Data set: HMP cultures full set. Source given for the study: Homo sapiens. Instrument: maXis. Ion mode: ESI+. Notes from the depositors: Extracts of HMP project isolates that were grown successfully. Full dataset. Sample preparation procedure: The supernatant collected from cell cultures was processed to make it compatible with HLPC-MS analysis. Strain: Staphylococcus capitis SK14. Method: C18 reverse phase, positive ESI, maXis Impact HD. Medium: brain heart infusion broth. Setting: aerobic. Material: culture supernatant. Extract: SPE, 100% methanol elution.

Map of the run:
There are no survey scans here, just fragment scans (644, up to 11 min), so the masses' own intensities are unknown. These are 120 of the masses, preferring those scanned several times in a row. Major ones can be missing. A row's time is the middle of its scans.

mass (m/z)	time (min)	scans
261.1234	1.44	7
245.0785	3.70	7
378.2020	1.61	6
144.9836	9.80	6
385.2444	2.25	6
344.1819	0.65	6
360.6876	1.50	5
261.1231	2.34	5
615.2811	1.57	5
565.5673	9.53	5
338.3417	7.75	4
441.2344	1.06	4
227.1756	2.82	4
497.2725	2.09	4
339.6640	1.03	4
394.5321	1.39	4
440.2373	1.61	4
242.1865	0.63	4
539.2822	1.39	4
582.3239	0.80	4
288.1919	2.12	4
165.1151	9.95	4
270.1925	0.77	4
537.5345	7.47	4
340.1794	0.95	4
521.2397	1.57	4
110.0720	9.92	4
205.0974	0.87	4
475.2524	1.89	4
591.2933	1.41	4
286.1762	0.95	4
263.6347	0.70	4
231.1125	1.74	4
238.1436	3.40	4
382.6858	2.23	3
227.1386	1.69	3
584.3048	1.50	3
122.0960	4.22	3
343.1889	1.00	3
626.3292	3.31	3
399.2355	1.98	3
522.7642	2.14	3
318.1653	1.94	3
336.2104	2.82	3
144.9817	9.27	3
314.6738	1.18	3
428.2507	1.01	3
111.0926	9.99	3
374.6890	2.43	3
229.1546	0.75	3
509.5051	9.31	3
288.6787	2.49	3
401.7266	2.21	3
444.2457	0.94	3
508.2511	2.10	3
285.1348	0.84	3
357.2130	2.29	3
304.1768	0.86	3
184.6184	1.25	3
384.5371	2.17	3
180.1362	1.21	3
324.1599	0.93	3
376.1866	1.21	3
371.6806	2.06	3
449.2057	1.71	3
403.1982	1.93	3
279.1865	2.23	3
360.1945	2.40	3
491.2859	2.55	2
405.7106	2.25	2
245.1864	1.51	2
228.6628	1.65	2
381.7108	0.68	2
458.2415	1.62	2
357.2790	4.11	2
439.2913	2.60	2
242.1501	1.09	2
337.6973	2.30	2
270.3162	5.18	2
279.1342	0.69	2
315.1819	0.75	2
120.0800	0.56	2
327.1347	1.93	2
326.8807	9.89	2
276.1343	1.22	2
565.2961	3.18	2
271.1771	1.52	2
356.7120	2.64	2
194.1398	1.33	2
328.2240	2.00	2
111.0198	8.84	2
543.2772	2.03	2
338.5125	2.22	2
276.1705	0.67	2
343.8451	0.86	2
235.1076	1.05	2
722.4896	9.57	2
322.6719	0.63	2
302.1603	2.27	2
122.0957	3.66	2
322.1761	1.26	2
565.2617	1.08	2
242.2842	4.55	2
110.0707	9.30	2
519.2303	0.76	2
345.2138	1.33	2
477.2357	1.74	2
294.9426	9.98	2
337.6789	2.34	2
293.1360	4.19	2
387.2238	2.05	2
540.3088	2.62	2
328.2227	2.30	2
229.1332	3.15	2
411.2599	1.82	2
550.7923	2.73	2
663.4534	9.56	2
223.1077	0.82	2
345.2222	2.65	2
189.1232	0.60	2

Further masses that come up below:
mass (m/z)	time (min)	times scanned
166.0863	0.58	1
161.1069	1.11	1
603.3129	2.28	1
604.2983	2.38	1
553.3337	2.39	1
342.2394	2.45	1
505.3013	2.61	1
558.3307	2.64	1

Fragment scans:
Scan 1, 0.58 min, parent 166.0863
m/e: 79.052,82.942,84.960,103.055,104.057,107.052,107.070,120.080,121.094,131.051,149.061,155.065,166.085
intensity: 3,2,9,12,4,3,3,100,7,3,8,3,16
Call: [M+H]+, C9H11NO2, NC(Cc1ccccc1)C(=O)O, Phenylalanine [level 2].
Assigned peaks:
- m/z 103.055 C8H7+ (loss of CH5NO2)
- m/z 120.080 C8H10N+ (loss of CH2O2)
- m/z 166.085 precursor

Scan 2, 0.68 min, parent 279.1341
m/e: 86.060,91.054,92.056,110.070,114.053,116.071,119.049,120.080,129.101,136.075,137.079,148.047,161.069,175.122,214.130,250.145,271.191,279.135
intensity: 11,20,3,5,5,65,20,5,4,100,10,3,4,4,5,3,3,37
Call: Level 3: C14H18N2O4 | [M+H]+ | tyrosyl-proline or isomer | O=C(C(N)Cc1ccc(O)cc1)N1CCCC1C(=O)O. Belongs to Organic acids and derivatives > Carboxylic acids and derivatives.
Assigned peaks:
- m/z 91.054 C7H7+
- m/z 114.053 C5H8NO2+
- m/z 116.071 C5H10NO2+
- m/z 119.049 C8H7O+
- m/z 120.080 C8H10N+
- m/z 136.075 C8H10NO+
- m/z 279.135 precursor

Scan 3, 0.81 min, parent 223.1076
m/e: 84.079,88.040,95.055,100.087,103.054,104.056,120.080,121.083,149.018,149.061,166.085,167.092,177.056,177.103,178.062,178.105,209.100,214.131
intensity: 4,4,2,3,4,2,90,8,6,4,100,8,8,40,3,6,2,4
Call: C11H14N2O3, seen as [M+H]+. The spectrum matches Glycyl-L-phenylalanine, NCC(=O)NC(Cc1ccccc1)C(=O)O (MSI level 2). Belongs to Organic acids and derivatives / Carboxylic acids and derivatives.
Assigned peaks:
- m/z 103.054 C8H7+
- m/z 120.080 C8H10N+ phenylalanine immonium
- m/z 166.085 C9H12NO2+ (loss of C2H3NO)
- m/z 177.103 C10H13N2O+ (loss of CH2O2)

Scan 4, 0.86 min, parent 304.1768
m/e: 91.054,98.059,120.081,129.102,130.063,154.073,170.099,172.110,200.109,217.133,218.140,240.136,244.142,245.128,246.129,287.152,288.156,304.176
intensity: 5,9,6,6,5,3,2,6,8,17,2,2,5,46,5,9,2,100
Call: [M+H]+ of C15H21N5O2; probably N=C(N)NCCCC1NC(=O)C(Cc2ccccc2)NC1=O or a near isomer. Confidence 0.73. Likely class: Carboxylic acids and derivatives.
Assigned peaks:
- m/z 91.054 C7H7+
- m/z 98.059 C5H8NO+
- m/z 120.081 C8H10N+
- m/z 129.102 C6H13N2O+
- m/z 217.133 C13H17N2O+ (loss of C2H5N3O)
- m/z 218.140 C11H16N5+ (loss of C4H6O2)
- m/z 244.142 C14H18N3O+ (loss of CH4N2O)
- m/z 245.128 C14H17N2O2+ (loss of CH5N3)
- m/z 304.176 precursor

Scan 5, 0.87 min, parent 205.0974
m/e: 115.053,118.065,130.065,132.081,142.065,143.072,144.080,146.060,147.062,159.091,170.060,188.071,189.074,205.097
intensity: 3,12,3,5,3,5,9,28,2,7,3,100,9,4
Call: [M+H]+, C11H12N2O2, NC(Cc1c[nH]c2ccccc12)C(=O)O, Tryptophan [level 2] Ambiguous: O=C(O)CNCc1c[nH]c2ccccc12 fits too.
Assigned peaks:
- m/z 115.053 C9H7+ (loss of C2H6N2O2)
- m/z 118.065 C8H8N+ (loss of C3H5NO2)
- m/z 130.065 C9H8N+ (loss of C2H5NO2)
- m/z 132.081 C9H10N+ (loss of C2H3NO2)
- m/z 142.065 C10H8N+ (loss of CH5NO2)
- m/z 144.080 C10H10N+ (loss of CH3NO2)
- m/z 146.060 C9H8NO+ (loss of C2H5NO)
- m/z 159.091 C10H11N2+ (loss of CH2O2)
- m/z 170.060 C11H8NO+ (loss of H2O + NH3)
- m/z 188.071 C11H10NO2+ (loss of NH3)
- m/z 205.097 precursor

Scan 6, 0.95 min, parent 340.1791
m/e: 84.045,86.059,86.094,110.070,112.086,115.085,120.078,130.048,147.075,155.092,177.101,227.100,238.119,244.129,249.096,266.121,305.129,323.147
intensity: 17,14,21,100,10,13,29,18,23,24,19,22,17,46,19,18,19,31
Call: [M+H]+ of C18H21N5O2; probably Alogliptin, Cn1c(=O)cc(N2CCCC(N)C2)n(Cc2ccccc2C#N)c1=O or a near isomer. A better scan would help confirm this. Confidence 0.72.
Assigned peaks:
- m/z 84.045 C4H6NO+
- m/z 86.059 C4H8NO+
- m/z 110.070 C5H8N3+
- m/z 112.086 C5H10N3+
- m/z 155.092 C6H11N4O+
- m/z 177.101 C10H13N2O+
- m/z 238.119 C14H14N4+•
- m/z 323.147 C18H19N4O2+ (loss of NH3)
Ranked candidates for C18H21N5O2 [M+H]+:
- Alogliptin, Cn1c(=O)cc(N2CCCC(N)C2)n(Cc2ccccc2C#N)c1=O: 42%
- not listed: 58%

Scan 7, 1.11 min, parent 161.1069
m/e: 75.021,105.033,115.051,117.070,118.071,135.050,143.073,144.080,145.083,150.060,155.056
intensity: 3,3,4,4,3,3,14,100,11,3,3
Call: [M+H]+ of C10H12N2; best candidate, uncertain: Tryptamine, NCCc1c[nH]c2ccccc12. A better scan would help confirm this. Confidence 0.61.
Assigned peaks:
- m/z 143.073 C10H9N+•
- m/z 144.080 C10H10N+ (loss of NH3)
Ranked candidates for C10H12N2 [M+H]+:
- Tryptamine, NCCc1c[nH]c2ccccc12: 61%
- not listed: 39%

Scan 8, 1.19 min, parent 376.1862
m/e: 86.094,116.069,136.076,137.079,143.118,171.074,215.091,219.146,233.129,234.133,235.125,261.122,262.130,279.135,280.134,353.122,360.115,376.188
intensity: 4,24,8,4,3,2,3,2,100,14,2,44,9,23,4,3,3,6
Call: [M+H]+ of C19H25N3O5; probably Pro-Tyr-Pro, O=C(NC(Cc1ccc(O)cc1)C(=O)N1CCCC1C(=O)O)C1CCCN1 or a near isomer. Confidence 0.72.
Assigned peaks:
- m/z 116.069 C5H10NO2+
- m/z 136.076 C8H10NO+
- m/z 233.129 C13H17N2O2+
- m/z 261.122 C14H17N2O3+
- m/z 279.135 C14H19N2O4+ (loss of C5H7NO)
- m/z 280.134 C18H18NO2+
- m/z 376.188 precursor

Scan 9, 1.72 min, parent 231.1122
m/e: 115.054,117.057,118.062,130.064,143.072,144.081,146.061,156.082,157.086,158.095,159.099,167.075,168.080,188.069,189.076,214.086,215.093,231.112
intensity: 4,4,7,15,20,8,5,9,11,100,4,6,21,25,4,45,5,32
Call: Tentative: Tetrahydroharman-3-carboxylic acid (C13H14N2O2, [M+H]+), CC1NC(C(=O)O)Cc2c1[nH]c1ccccc21, or a close isomer.
Assigned peaks:
- m/z 115.054 C9H7+
- m/z 130.064 C9H8N+
- m/z 143.072 C10H9N+•
- m/z 144.081 C10H10N+ (loss of C3H5NO2)
- m/z 146.061 C9H8NO+ (loss of C4H7NO)
- m/z 158.095 C11H12N+ (loss of C2H3NO2)
- m/z 168.080 C12H10N+ (loss of CH5NO2)
- m/z 188.069 C11H10NO2+ (loss of C2H5N)
- m/z 214.086 C13H12NO2+ (loss of NH3)
- m/z 231.112 precursor

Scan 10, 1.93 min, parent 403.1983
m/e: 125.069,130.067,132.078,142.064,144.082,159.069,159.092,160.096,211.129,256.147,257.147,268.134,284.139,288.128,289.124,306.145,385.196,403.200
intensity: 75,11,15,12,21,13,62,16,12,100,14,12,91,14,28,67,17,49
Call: [M+H]+ of C20H26N4O5; a weak lead is CC(O)C(NC(=O)C(Cc1c[nH]c2ccccc12)NC(=O)C1CCCN1)C(=O)O or something close to it. Confidence 0.63.
Assigned peaks:
- m/z 142.064 C10H8N+
- m/z 159.092 C10H11N2+
- m/z 211.129 C7H19N2O5+
- m/z 256.147 C17H20O2+•
- m/z 268.134 C17H18NO2+
- m/z 284.139 C16H18N3O2+
- m/z 306.145 C15H20N3O4+ (loss of C5H7NO)
- m/z 403.200 precursor

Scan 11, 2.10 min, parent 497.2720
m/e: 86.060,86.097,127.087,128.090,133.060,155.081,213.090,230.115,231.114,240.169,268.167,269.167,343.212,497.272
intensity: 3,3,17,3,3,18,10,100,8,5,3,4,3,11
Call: [M+H]+ of C22H36N6O7; a weak lead is CCC(C)C(NC(=O)C1CCCN1C(=O)CN)C(=O)N1CCCC1C(=O)NC(CC(N)=O)C(=O)O or something close to it. Confidence 0.52.
Assigned peaks:
- m/z 127.087 C6H11N2O+
- m/z 155.081 C7H11N2O2+
- m/z 213.090 C14H13O2+
- m/z 231.114 C13H15N2O2+
- m/z 240.169 C12H22N3O2+
- m/z 497.272 precursor

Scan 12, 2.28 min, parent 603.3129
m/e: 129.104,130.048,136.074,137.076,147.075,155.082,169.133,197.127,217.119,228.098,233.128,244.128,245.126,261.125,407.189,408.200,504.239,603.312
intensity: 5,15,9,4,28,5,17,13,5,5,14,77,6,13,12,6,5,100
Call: [M+H]+ of C29H42N6O8; probably CC(C)C(N)C(=O)N1CCCC1C(=O)NC(Cc1ccc(O)cc1)C(=O)N1CCCC1C(=O)NC(CCC(N)=O)C(=O)O or a near isomer. Confidence 0.74.
Assigned peaks:
- m/z 147.075 C5H11N2O3+
- m/z 155.082 C7H11N2O2+
- m/z 169.133 C9H17N2O+
- m/z 197.127 C10H17N2O2+
- m/z 228.098 C9H14N3O4+
- m/z 233.128 C13H17N2O2+
- m/z 244.128 C10H18N3O4+
- m/z 603.312 precursor

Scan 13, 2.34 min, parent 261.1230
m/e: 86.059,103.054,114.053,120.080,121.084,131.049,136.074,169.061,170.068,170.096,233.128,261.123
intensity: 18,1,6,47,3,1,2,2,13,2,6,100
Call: Formula C14H16N2O3, ion [M+H]+. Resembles cyclo(Phe-4-Hyp) (O=C1NC(Cc2ccccc2)C(=O)N2CC(O)CC12) but not peak for peak; possibly an isomer.
Assigned peaks:
- m/z 103.054 C8H7+
- m/z 120.080 C8H10N+
- m/z 131.049 C9H7O+
- m/z 170.068 C7H10N2O3+•
- m/z 233.128 C13H17N2O2+ (loss of CO)
- m/z 261.123 precursor

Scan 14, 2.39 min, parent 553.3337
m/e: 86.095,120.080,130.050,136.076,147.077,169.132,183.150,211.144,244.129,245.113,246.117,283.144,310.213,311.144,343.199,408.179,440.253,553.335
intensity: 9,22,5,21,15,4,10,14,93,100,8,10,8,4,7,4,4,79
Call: [M+H]+ of C26H44N6O7; a weak lead is CC(C)CC(N)C(=O)N1CCCC1C(=O)NC(C(=O)N1CCCC1C(=O)NC(CCC(N)=O)C(=O)O)C(C)C or something close to it. Confidence 0.58.
Assigned peaks:
- m/z 86.095 C5H12N+
- m/z 120.080 C8H10N+
- m/z 130.050 C5H8NO3+
- m/z 136.076 C8H10NO+
- m/z 147.077 C5H11N2O3+
- m/z 169.132 C9H17N2O+
- m/z 183.150 C10H19N2O+
- m/z 211.144 C11H19N2O2+
- m/z 244.129 C10H18N3O4+
- m/z 283.144 C17H19N2O2+
- m/z 553.335 precursor

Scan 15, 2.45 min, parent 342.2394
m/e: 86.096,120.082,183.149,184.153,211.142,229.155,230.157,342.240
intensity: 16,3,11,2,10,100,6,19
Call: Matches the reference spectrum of diprotin A. Formula C17H31N3O4, ion [M+H]+, structure CCC(C)C(N)C(=O)N1CCCC1C(=O)NC(C(=O)O)C(C)CC. A positional isomer or stereoisomer could give the same spectrum.
Assigned peaks:
- m/z 86.096 C5H12N+
- m/z 183.149 C10H19N2O+
- m/z 211.142 C11H19N2O2+
- m/z 229.155 C11H21N2O3+
- m/z 342.240 precursor

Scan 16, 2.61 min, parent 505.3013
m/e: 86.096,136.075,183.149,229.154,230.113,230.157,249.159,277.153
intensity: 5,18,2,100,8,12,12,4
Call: [M+H]+ of C26H40N4O6; a weak lead is CCC(C)C(NC(=O)C1CCCN1C(=O)C(NC(=O)C(N)Cc1ccc(O)cc1)C(C)CC)C(=O)O or something close to it. Confidence 0.53. Likely class: Polypeptides.
Assigned peaks:
- m/z 86.096 C5H12N+
- m/z 136.075 C8H10NO+
- m/z 229.154 C11H21N2O3+
- m/z 230.113 C9H16N3O4+
- m/z 249.159 C14H21N2O2+
Ranked candidates for C26H40N4O6 [M+H]+:
- CCC(C)C(NC(=O)C1CCCN1C(=O)C(NC(=O)C(N)Cc1ccc(O)cc1)C(C)CC)C(=O)O: 38%
- CCC(C)C(NC(=O)C1CCCN1C(=O)C(CC(C)C)NC(=O)C(N)Cc1ccc(O)cc1)C(=O)O (in silico): 3%
- CCC(C)C(NC(=O)C(N)Cc1ccc(O)cc1)C(=O)N1CCCC1C(=O)NC(CC(C)C)C(=O)O (in silico): 3%
- not listed: 56%

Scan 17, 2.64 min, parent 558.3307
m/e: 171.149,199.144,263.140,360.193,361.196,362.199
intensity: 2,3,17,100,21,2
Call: [M+H]+ of C29H43N5O6; probably CC(C)C(N)C(=O)NC(C(=O)N1CCCC1C(=O)N1CCCC1C(=O)NC(Cc1ccccc1)C(=O)O)C(C)C or a near isomer. Confidence 0.78. Likely class: Polypeptides.
Assigned peaks:
- m/z 263.140 C14H19N2O3+
- m/z 360.193 C19H26N3O4+

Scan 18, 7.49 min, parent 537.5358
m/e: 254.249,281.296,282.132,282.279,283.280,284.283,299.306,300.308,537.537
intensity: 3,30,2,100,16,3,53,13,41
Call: [M+H]+ of C34H68N2O2; a weak lead is N-[2-(hexadecanoylamino)ethyl]hexadecanamide, CCCCCCCCCCCCCCCC(=O)NCCNC(=O)CCCCCCCCCCCCCCC or something close to it. Confidence 0.67. Likely class: Fatty Acyls.
Assigned peaks:
- m/z 281.296 C18H37N2+
- m/z 282.279 C18H36NO+
- m/z 299.306 C18H39N2O+
- m/z 537.537 precursor

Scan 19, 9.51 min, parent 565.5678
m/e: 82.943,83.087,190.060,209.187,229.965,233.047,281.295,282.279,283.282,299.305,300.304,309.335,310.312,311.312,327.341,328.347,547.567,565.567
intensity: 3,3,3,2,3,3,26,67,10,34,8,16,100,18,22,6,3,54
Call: [M+H]+ of C36H72N2O2; probably N-[2-(hexadecanoylamino)ethyl]octadecanamide, CCCCCCCCCCCCCCCCCC(=O)NCCNC(=O)CCCCCCCCCCCCCCC or a near isomer. Confidence 0.74. Likely class: Fatty Acyls. A better scan would help confirm this.
Assigned peaks:
- m/z 281.295 C18H37N2+
- m/z 282.279 C18H36NO+
- m/z 299.305 C18H39N2O+
- m/z 310.312 C20H40NO+
- m/z 565.567 precursor

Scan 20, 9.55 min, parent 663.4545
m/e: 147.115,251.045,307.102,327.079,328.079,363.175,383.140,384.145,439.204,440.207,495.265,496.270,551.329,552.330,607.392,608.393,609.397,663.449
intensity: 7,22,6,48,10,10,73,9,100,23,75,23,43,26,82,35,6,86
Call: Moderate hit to Tris(2,4-di-tert-butylphenyl)phosphate, CC(C)(C)c1ccc(OP(=O)(Oc2ccc(C(C)(C)C)cc2C(C)(C)C)Oc2ccc(C(C)(C)C)cc2C(C)(C)C)c(C(C)(C)C)c1; C42H63O4P as [M+H]+. The formula is firmer than the structure. (Organic acids and derivatives > Organic phosphoric acids and derivatives).
Assigned peaks:
- m/z 383.140 C22H24O4P+
- m/z 439.204 C26H32O4P+
- m/z 495.265 C30H40O4P+
- m/z 551.329 C34H48O4P+
- m/z 607.392 C38H56O4P+ (loss of C4H8)
- m/z 663.449 precursor

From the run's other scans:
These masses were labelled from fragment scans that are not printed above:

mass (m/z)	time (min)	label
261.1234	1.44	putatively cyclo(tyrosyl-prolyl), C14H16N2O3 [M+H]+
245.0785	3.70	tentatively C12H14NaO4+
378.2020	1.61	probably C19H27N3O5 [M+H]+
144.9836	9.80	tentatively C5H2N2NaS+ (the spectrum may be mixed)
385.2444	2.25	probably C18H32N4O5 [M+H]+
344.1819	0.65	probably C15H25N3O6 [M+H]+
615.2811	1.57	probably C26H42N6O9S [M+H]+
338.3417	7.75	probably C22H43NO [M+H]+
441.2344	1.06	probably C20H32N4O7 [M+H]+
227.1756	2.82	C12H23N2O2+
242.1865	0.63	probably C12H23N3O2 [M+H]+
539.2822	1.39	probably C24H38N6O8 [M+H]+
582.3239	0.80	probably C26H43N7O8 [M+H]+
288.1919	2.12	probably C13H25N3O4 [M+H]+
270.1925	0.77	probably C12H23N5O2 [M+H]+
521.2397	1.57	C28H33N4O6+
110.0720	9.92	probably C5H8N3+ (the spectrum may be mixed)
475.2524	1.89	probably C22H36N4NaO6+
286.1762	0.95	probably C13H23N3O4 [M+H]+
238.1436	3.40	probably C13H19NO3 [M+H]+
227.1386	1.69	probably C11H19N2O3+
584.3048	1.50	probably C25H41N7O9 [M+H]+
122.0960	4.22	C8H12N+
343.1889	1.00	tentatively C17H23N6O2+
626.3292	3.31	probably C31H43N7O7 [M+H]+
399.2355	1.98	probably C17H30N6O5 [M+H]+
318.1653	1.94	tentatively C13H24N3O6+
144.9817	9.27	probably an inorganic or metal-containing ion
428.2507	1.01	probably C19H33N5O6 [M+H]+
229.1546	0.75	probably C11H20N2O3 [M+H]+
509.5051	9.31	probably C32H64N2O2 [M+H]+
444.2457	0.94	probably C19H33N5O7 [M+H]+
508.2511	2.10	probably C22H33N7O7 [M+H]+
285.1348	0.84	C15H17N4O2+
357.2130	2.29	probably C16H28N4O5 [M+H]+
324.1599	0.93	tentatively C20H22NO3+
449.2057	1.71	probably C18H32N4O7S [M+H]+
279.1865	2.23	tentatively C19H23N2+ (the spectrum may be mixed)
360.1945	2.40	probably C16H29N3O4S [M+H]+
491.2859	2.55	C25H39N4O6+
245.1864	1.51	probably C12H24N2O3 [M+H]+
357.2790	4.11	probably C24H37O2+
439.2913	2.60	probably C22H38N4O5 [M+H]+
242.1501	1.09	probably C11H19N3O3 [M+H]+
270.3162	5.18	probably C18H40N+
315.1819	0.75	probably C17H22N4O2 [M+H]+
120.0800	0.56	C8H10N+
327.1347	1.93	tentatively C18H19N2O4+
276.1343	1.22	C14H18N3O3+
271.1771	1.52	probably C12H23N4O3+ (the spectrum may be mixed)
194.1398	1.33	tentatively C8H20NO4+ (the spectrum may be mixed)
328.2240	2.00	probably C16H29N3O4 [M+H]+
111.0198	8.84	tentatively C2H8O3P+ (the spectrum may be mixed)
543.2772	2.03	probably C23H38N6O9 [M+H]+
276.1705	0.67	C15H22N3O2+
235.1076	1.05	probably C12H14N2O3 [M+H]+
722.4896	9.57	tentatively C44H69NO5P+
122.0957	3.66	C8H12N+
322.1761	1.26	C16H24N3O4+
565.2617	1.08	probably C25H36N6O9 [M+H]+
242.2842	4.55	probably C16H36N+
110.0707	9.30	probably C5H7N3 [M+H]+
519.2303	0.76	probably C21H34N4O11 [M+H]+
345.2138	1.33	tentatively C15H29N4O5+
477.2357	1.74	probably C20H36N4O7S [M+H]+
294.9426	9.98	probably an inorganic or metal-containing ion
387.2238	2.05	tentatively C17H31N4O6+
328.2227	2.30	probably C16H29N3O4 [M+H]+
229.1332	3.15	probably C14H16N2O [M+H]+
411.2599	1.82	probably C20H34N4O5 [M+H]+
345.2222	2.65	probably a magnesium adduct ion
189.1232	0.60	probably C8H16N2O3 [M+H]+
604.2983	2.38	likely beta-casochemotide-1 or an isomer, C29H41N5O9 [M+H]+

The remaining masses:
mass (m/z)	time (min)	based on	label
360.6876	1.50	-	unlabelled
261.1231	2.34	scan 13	tentatively cyclo(Phe-4-Hyp) or an isomer, C14H16N2O3 [M+H]+
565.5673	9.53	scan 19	likely N-[2-(hexadecanoylamino)ethyl]octadecanamide or an isomer, C36H72N2O2 [M+H]+, usually a lab contaminant
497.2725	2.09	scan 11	tentatively CCC(C)C(NC(=O)C1CCCN1C(=O)CN)C(=O)N1CCCC1C(=O)NC(CC(N)=O)C(=O)O or an isomer, C22H36N6O7 [M+H]+
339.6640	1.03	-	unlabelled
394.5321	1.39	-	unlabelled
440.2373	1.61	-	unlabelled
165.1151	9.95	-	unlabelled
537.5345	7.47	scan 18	tentatively N-[2-(hexadecanoylamino)ethyl]hexadecanamide or an isomer, C34H68N2O2 [M+H]+, usually a lab contaminant
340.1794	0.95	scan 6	likely Alogliptin or an isomer, C18H21N5O2 [M+H]+
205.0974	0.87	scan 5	putatively Tryptophan or an isomer, C11H12N2O2 [M+H]+
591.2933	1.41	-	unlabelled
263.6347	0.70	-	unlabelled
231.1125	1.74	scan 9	tentatively Tetrahydroharman-3-carboxylic acid or an isomer, C13H14N2O2 [M+H]+
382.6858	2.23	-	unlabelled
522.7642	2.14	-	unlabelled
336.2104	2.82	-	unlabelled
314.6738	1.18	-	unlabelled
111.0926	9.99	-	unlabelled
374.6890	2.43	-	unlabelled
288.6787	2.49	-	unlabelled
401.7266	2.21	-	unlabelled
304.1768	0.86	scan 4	likely N=C(N)NCCCC1NC(=O)C(Cc2ccccc2)NC1=O or an isomer, C15H21N5O2 [M+H]+
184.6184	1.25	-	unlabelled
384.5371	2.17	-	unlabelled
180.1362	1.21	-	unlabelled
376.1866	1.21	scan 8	likely Pro-Tyr-Pro or an isomer, C19H25N3O5 [M+H]+
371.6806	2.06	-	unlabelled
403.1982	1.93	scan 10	tentatively CC(O)C(NC(=O)C(Cc1c[nH]c2ccccc12)NC(=O)C1CCCN1)C(=O)O or an isomer, C20H26N4O5 [M+H]+
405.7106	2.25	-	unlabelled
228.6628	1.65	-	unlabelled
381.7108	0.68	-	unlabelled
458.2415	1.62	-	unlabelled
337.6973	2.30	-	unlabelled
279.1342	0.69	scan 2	tentatively tyrosyl-proline or an isomer, C14H18N2O4 [M+H]+
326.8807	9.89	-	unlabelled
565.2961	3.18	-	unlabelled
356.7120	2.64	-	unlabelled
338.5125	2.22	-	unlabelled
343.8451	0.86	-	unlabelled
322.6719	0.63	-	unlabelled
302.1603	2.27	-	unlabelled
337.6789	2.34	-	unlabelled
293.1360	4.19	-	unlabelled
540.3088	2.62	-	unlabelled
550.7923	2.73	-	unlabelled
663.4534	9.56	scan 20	tentatively Tris(2,4-di-tert-butylphenyl)phosphate or an isomer, C42H63O4P [M+H]+, usually a lab contaminant
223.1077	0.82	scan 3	putatively Glycyl-L-phenylalanine, C11H14N2O3 [M+H]+
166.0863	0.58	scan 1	putatively Phenylalanine, C9H11NO2 [M+H]+
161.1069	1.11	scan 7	tentatively Tryptamine, C10H12N2 [M+H]+
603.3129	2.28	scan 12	likely CC(C)C(N)C(=O)N1CCCC1C(=O)NC(Cc1ccc(O)cc1)C(=O)N1CCCC1C(=O)NC(CCC(N)=O)C(=O)O or an isomer, C29H42N6O8 [M+H]+
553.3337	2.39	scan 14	tentatively CC(C)CC(N)C(=O)N1CCCC1C(=O)NC(C(=O)N1CCCC1C(=O)NC(CCC(N)=O)C(=O)O)C(C)C or an isomer, C26H44N6O7 [M+H]+
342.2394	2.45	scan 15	putatively diprotin A or an isomer, C17H31N3O4 [M+H]+
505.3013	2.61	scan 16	tentatively CCC(C)C(NC(=O)C1CCCN1C(=O)C(NC(=O)C(N)Cc1ccc(O)cc1)C(C)CC)C(=O)O or an isomer, C26H40N4O6 [M+H]+
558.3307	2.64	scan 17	likely CC(C)C(N)C(=O)NC(C(=O)N1CCCC1C(=O)N1CCCC1C(=O)NC(Cc1ccccc1)C(=O)O)C(C)C or an isomer, C29H43N5O6 [M+H]+

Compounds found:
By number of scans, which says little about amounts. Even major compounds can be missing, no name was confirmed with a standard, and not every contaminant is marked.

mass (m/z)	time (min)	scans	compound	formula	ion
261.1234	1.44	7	putatively cyclo(tyrosyl-prolyl)	C14H16N2O3	[M+H]+
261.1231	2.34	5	tentatively cyclo(Phe-4-Hyp) or an isomer	C14H16N2O3	[M+H]+
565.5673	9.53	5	likely N-[2-(hexadecanoylamino)ethyl]octadecanamide or an isomer, usually a lab contaminant	C36H72N2O2	[M+H]+
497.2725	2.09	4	tentatively CCC(C)C(NC(=O)C1CCCN1C(=O)CN)C(=O)N1CCCC1C(=O)NC(CC(N)=O)C(=O)O or an isomer	C22H36N6O7	[M+H]+
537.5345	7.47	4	tentatively N-[2-(hexadecanoylamino)ethyl]hexadecanamide or an isomer, usually a lab contaminant	C34H68N2O2	[M+H]+
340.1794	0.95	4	likely Alogliptin or an isomer	C18H21N5O2	[M+H]+
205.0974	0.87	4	putatively Tryptophan or an isomer	C11H12N2O2	[M+H]+
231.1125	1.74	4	tentatively Tetrahydroharman-3-carboxylic acid or an isomer	C13H14N2O2	[M+H]+
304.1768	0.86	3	likely N=C(N)NCCCC1NC(=O)C(Cc2ccccc2)NC1=O or an isomer	C15H21N5O2	[M+H]+
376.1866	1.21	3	likely Pro-Tyr-Pro or an isomer	C19H25N3O5	[M+H]+
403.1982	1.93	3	tentatively CC(O)C(NC(=O)C(Cc1c[nH]c2ccccc12)NC(=O)C1CCCN1)C(=O)O or an isomer	C20H26N4O5	[M+H]+
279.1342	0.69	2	tentatively tyrosyl-proline or an isomer	C14H18N2O4	[M+H]+
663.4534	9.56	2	tentatively Tris(2,4-di-tert-butylphenyl)phosphate or an isomer, usually a lab contaminant	C42H63O4P	[M+H]+
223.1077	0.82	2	putatively Glycyl-L-phenylalanine	C11H14N2O3	[M+H]+
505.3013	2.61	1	tentatively CCC(C)C(NC(=O)C1CCCN1C(=O)C(NC(=O)C(N)Cc1ccc(O)cc1)C(C)CC)C(=O)O or an isomer	C26H40N4O6	[M+H]+
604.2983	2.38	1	likely beta-casochemotide-1 or an isomer	C29H41N5O9	[M+H]+
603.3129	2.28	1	likely CC(C)C(N)C(=O)N1CCCC1C(=O)NC(Cc1ccc(O)cc1)C(=O)N1CCCC1C(=O)NC(CCC(N)=O)C(=O)O or an isomer	C29H42N6O8	[M+H]+
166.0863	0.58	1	putatively Phenylalanine	C9H11NO2	[M+H]+
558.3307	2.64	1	likely CC(C)C(N)C(=O)NC(C(=O)N1CCCC1C(=O)N1CCCC1C(=O)NC(Cc1ccccc1)C(=O)O)C(C)C or an isomer	C29H43N5O6	[M+H]+
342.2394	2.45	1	putatively diprotin A or an isomer	C17H31N3O4	[M+H]+
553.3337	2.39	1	tentatively CC(C)CC(N)C(=O)N1CCCC1C(=O)NC(C(=O)N1CCCC1C(=O)NC(CCC(N)=O)C(=O)O)C(C)C or an isomer	C26H44N6O7	[M+H]+
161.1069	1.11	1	tentatively Tryptamine	C10H12N2	[M+H]+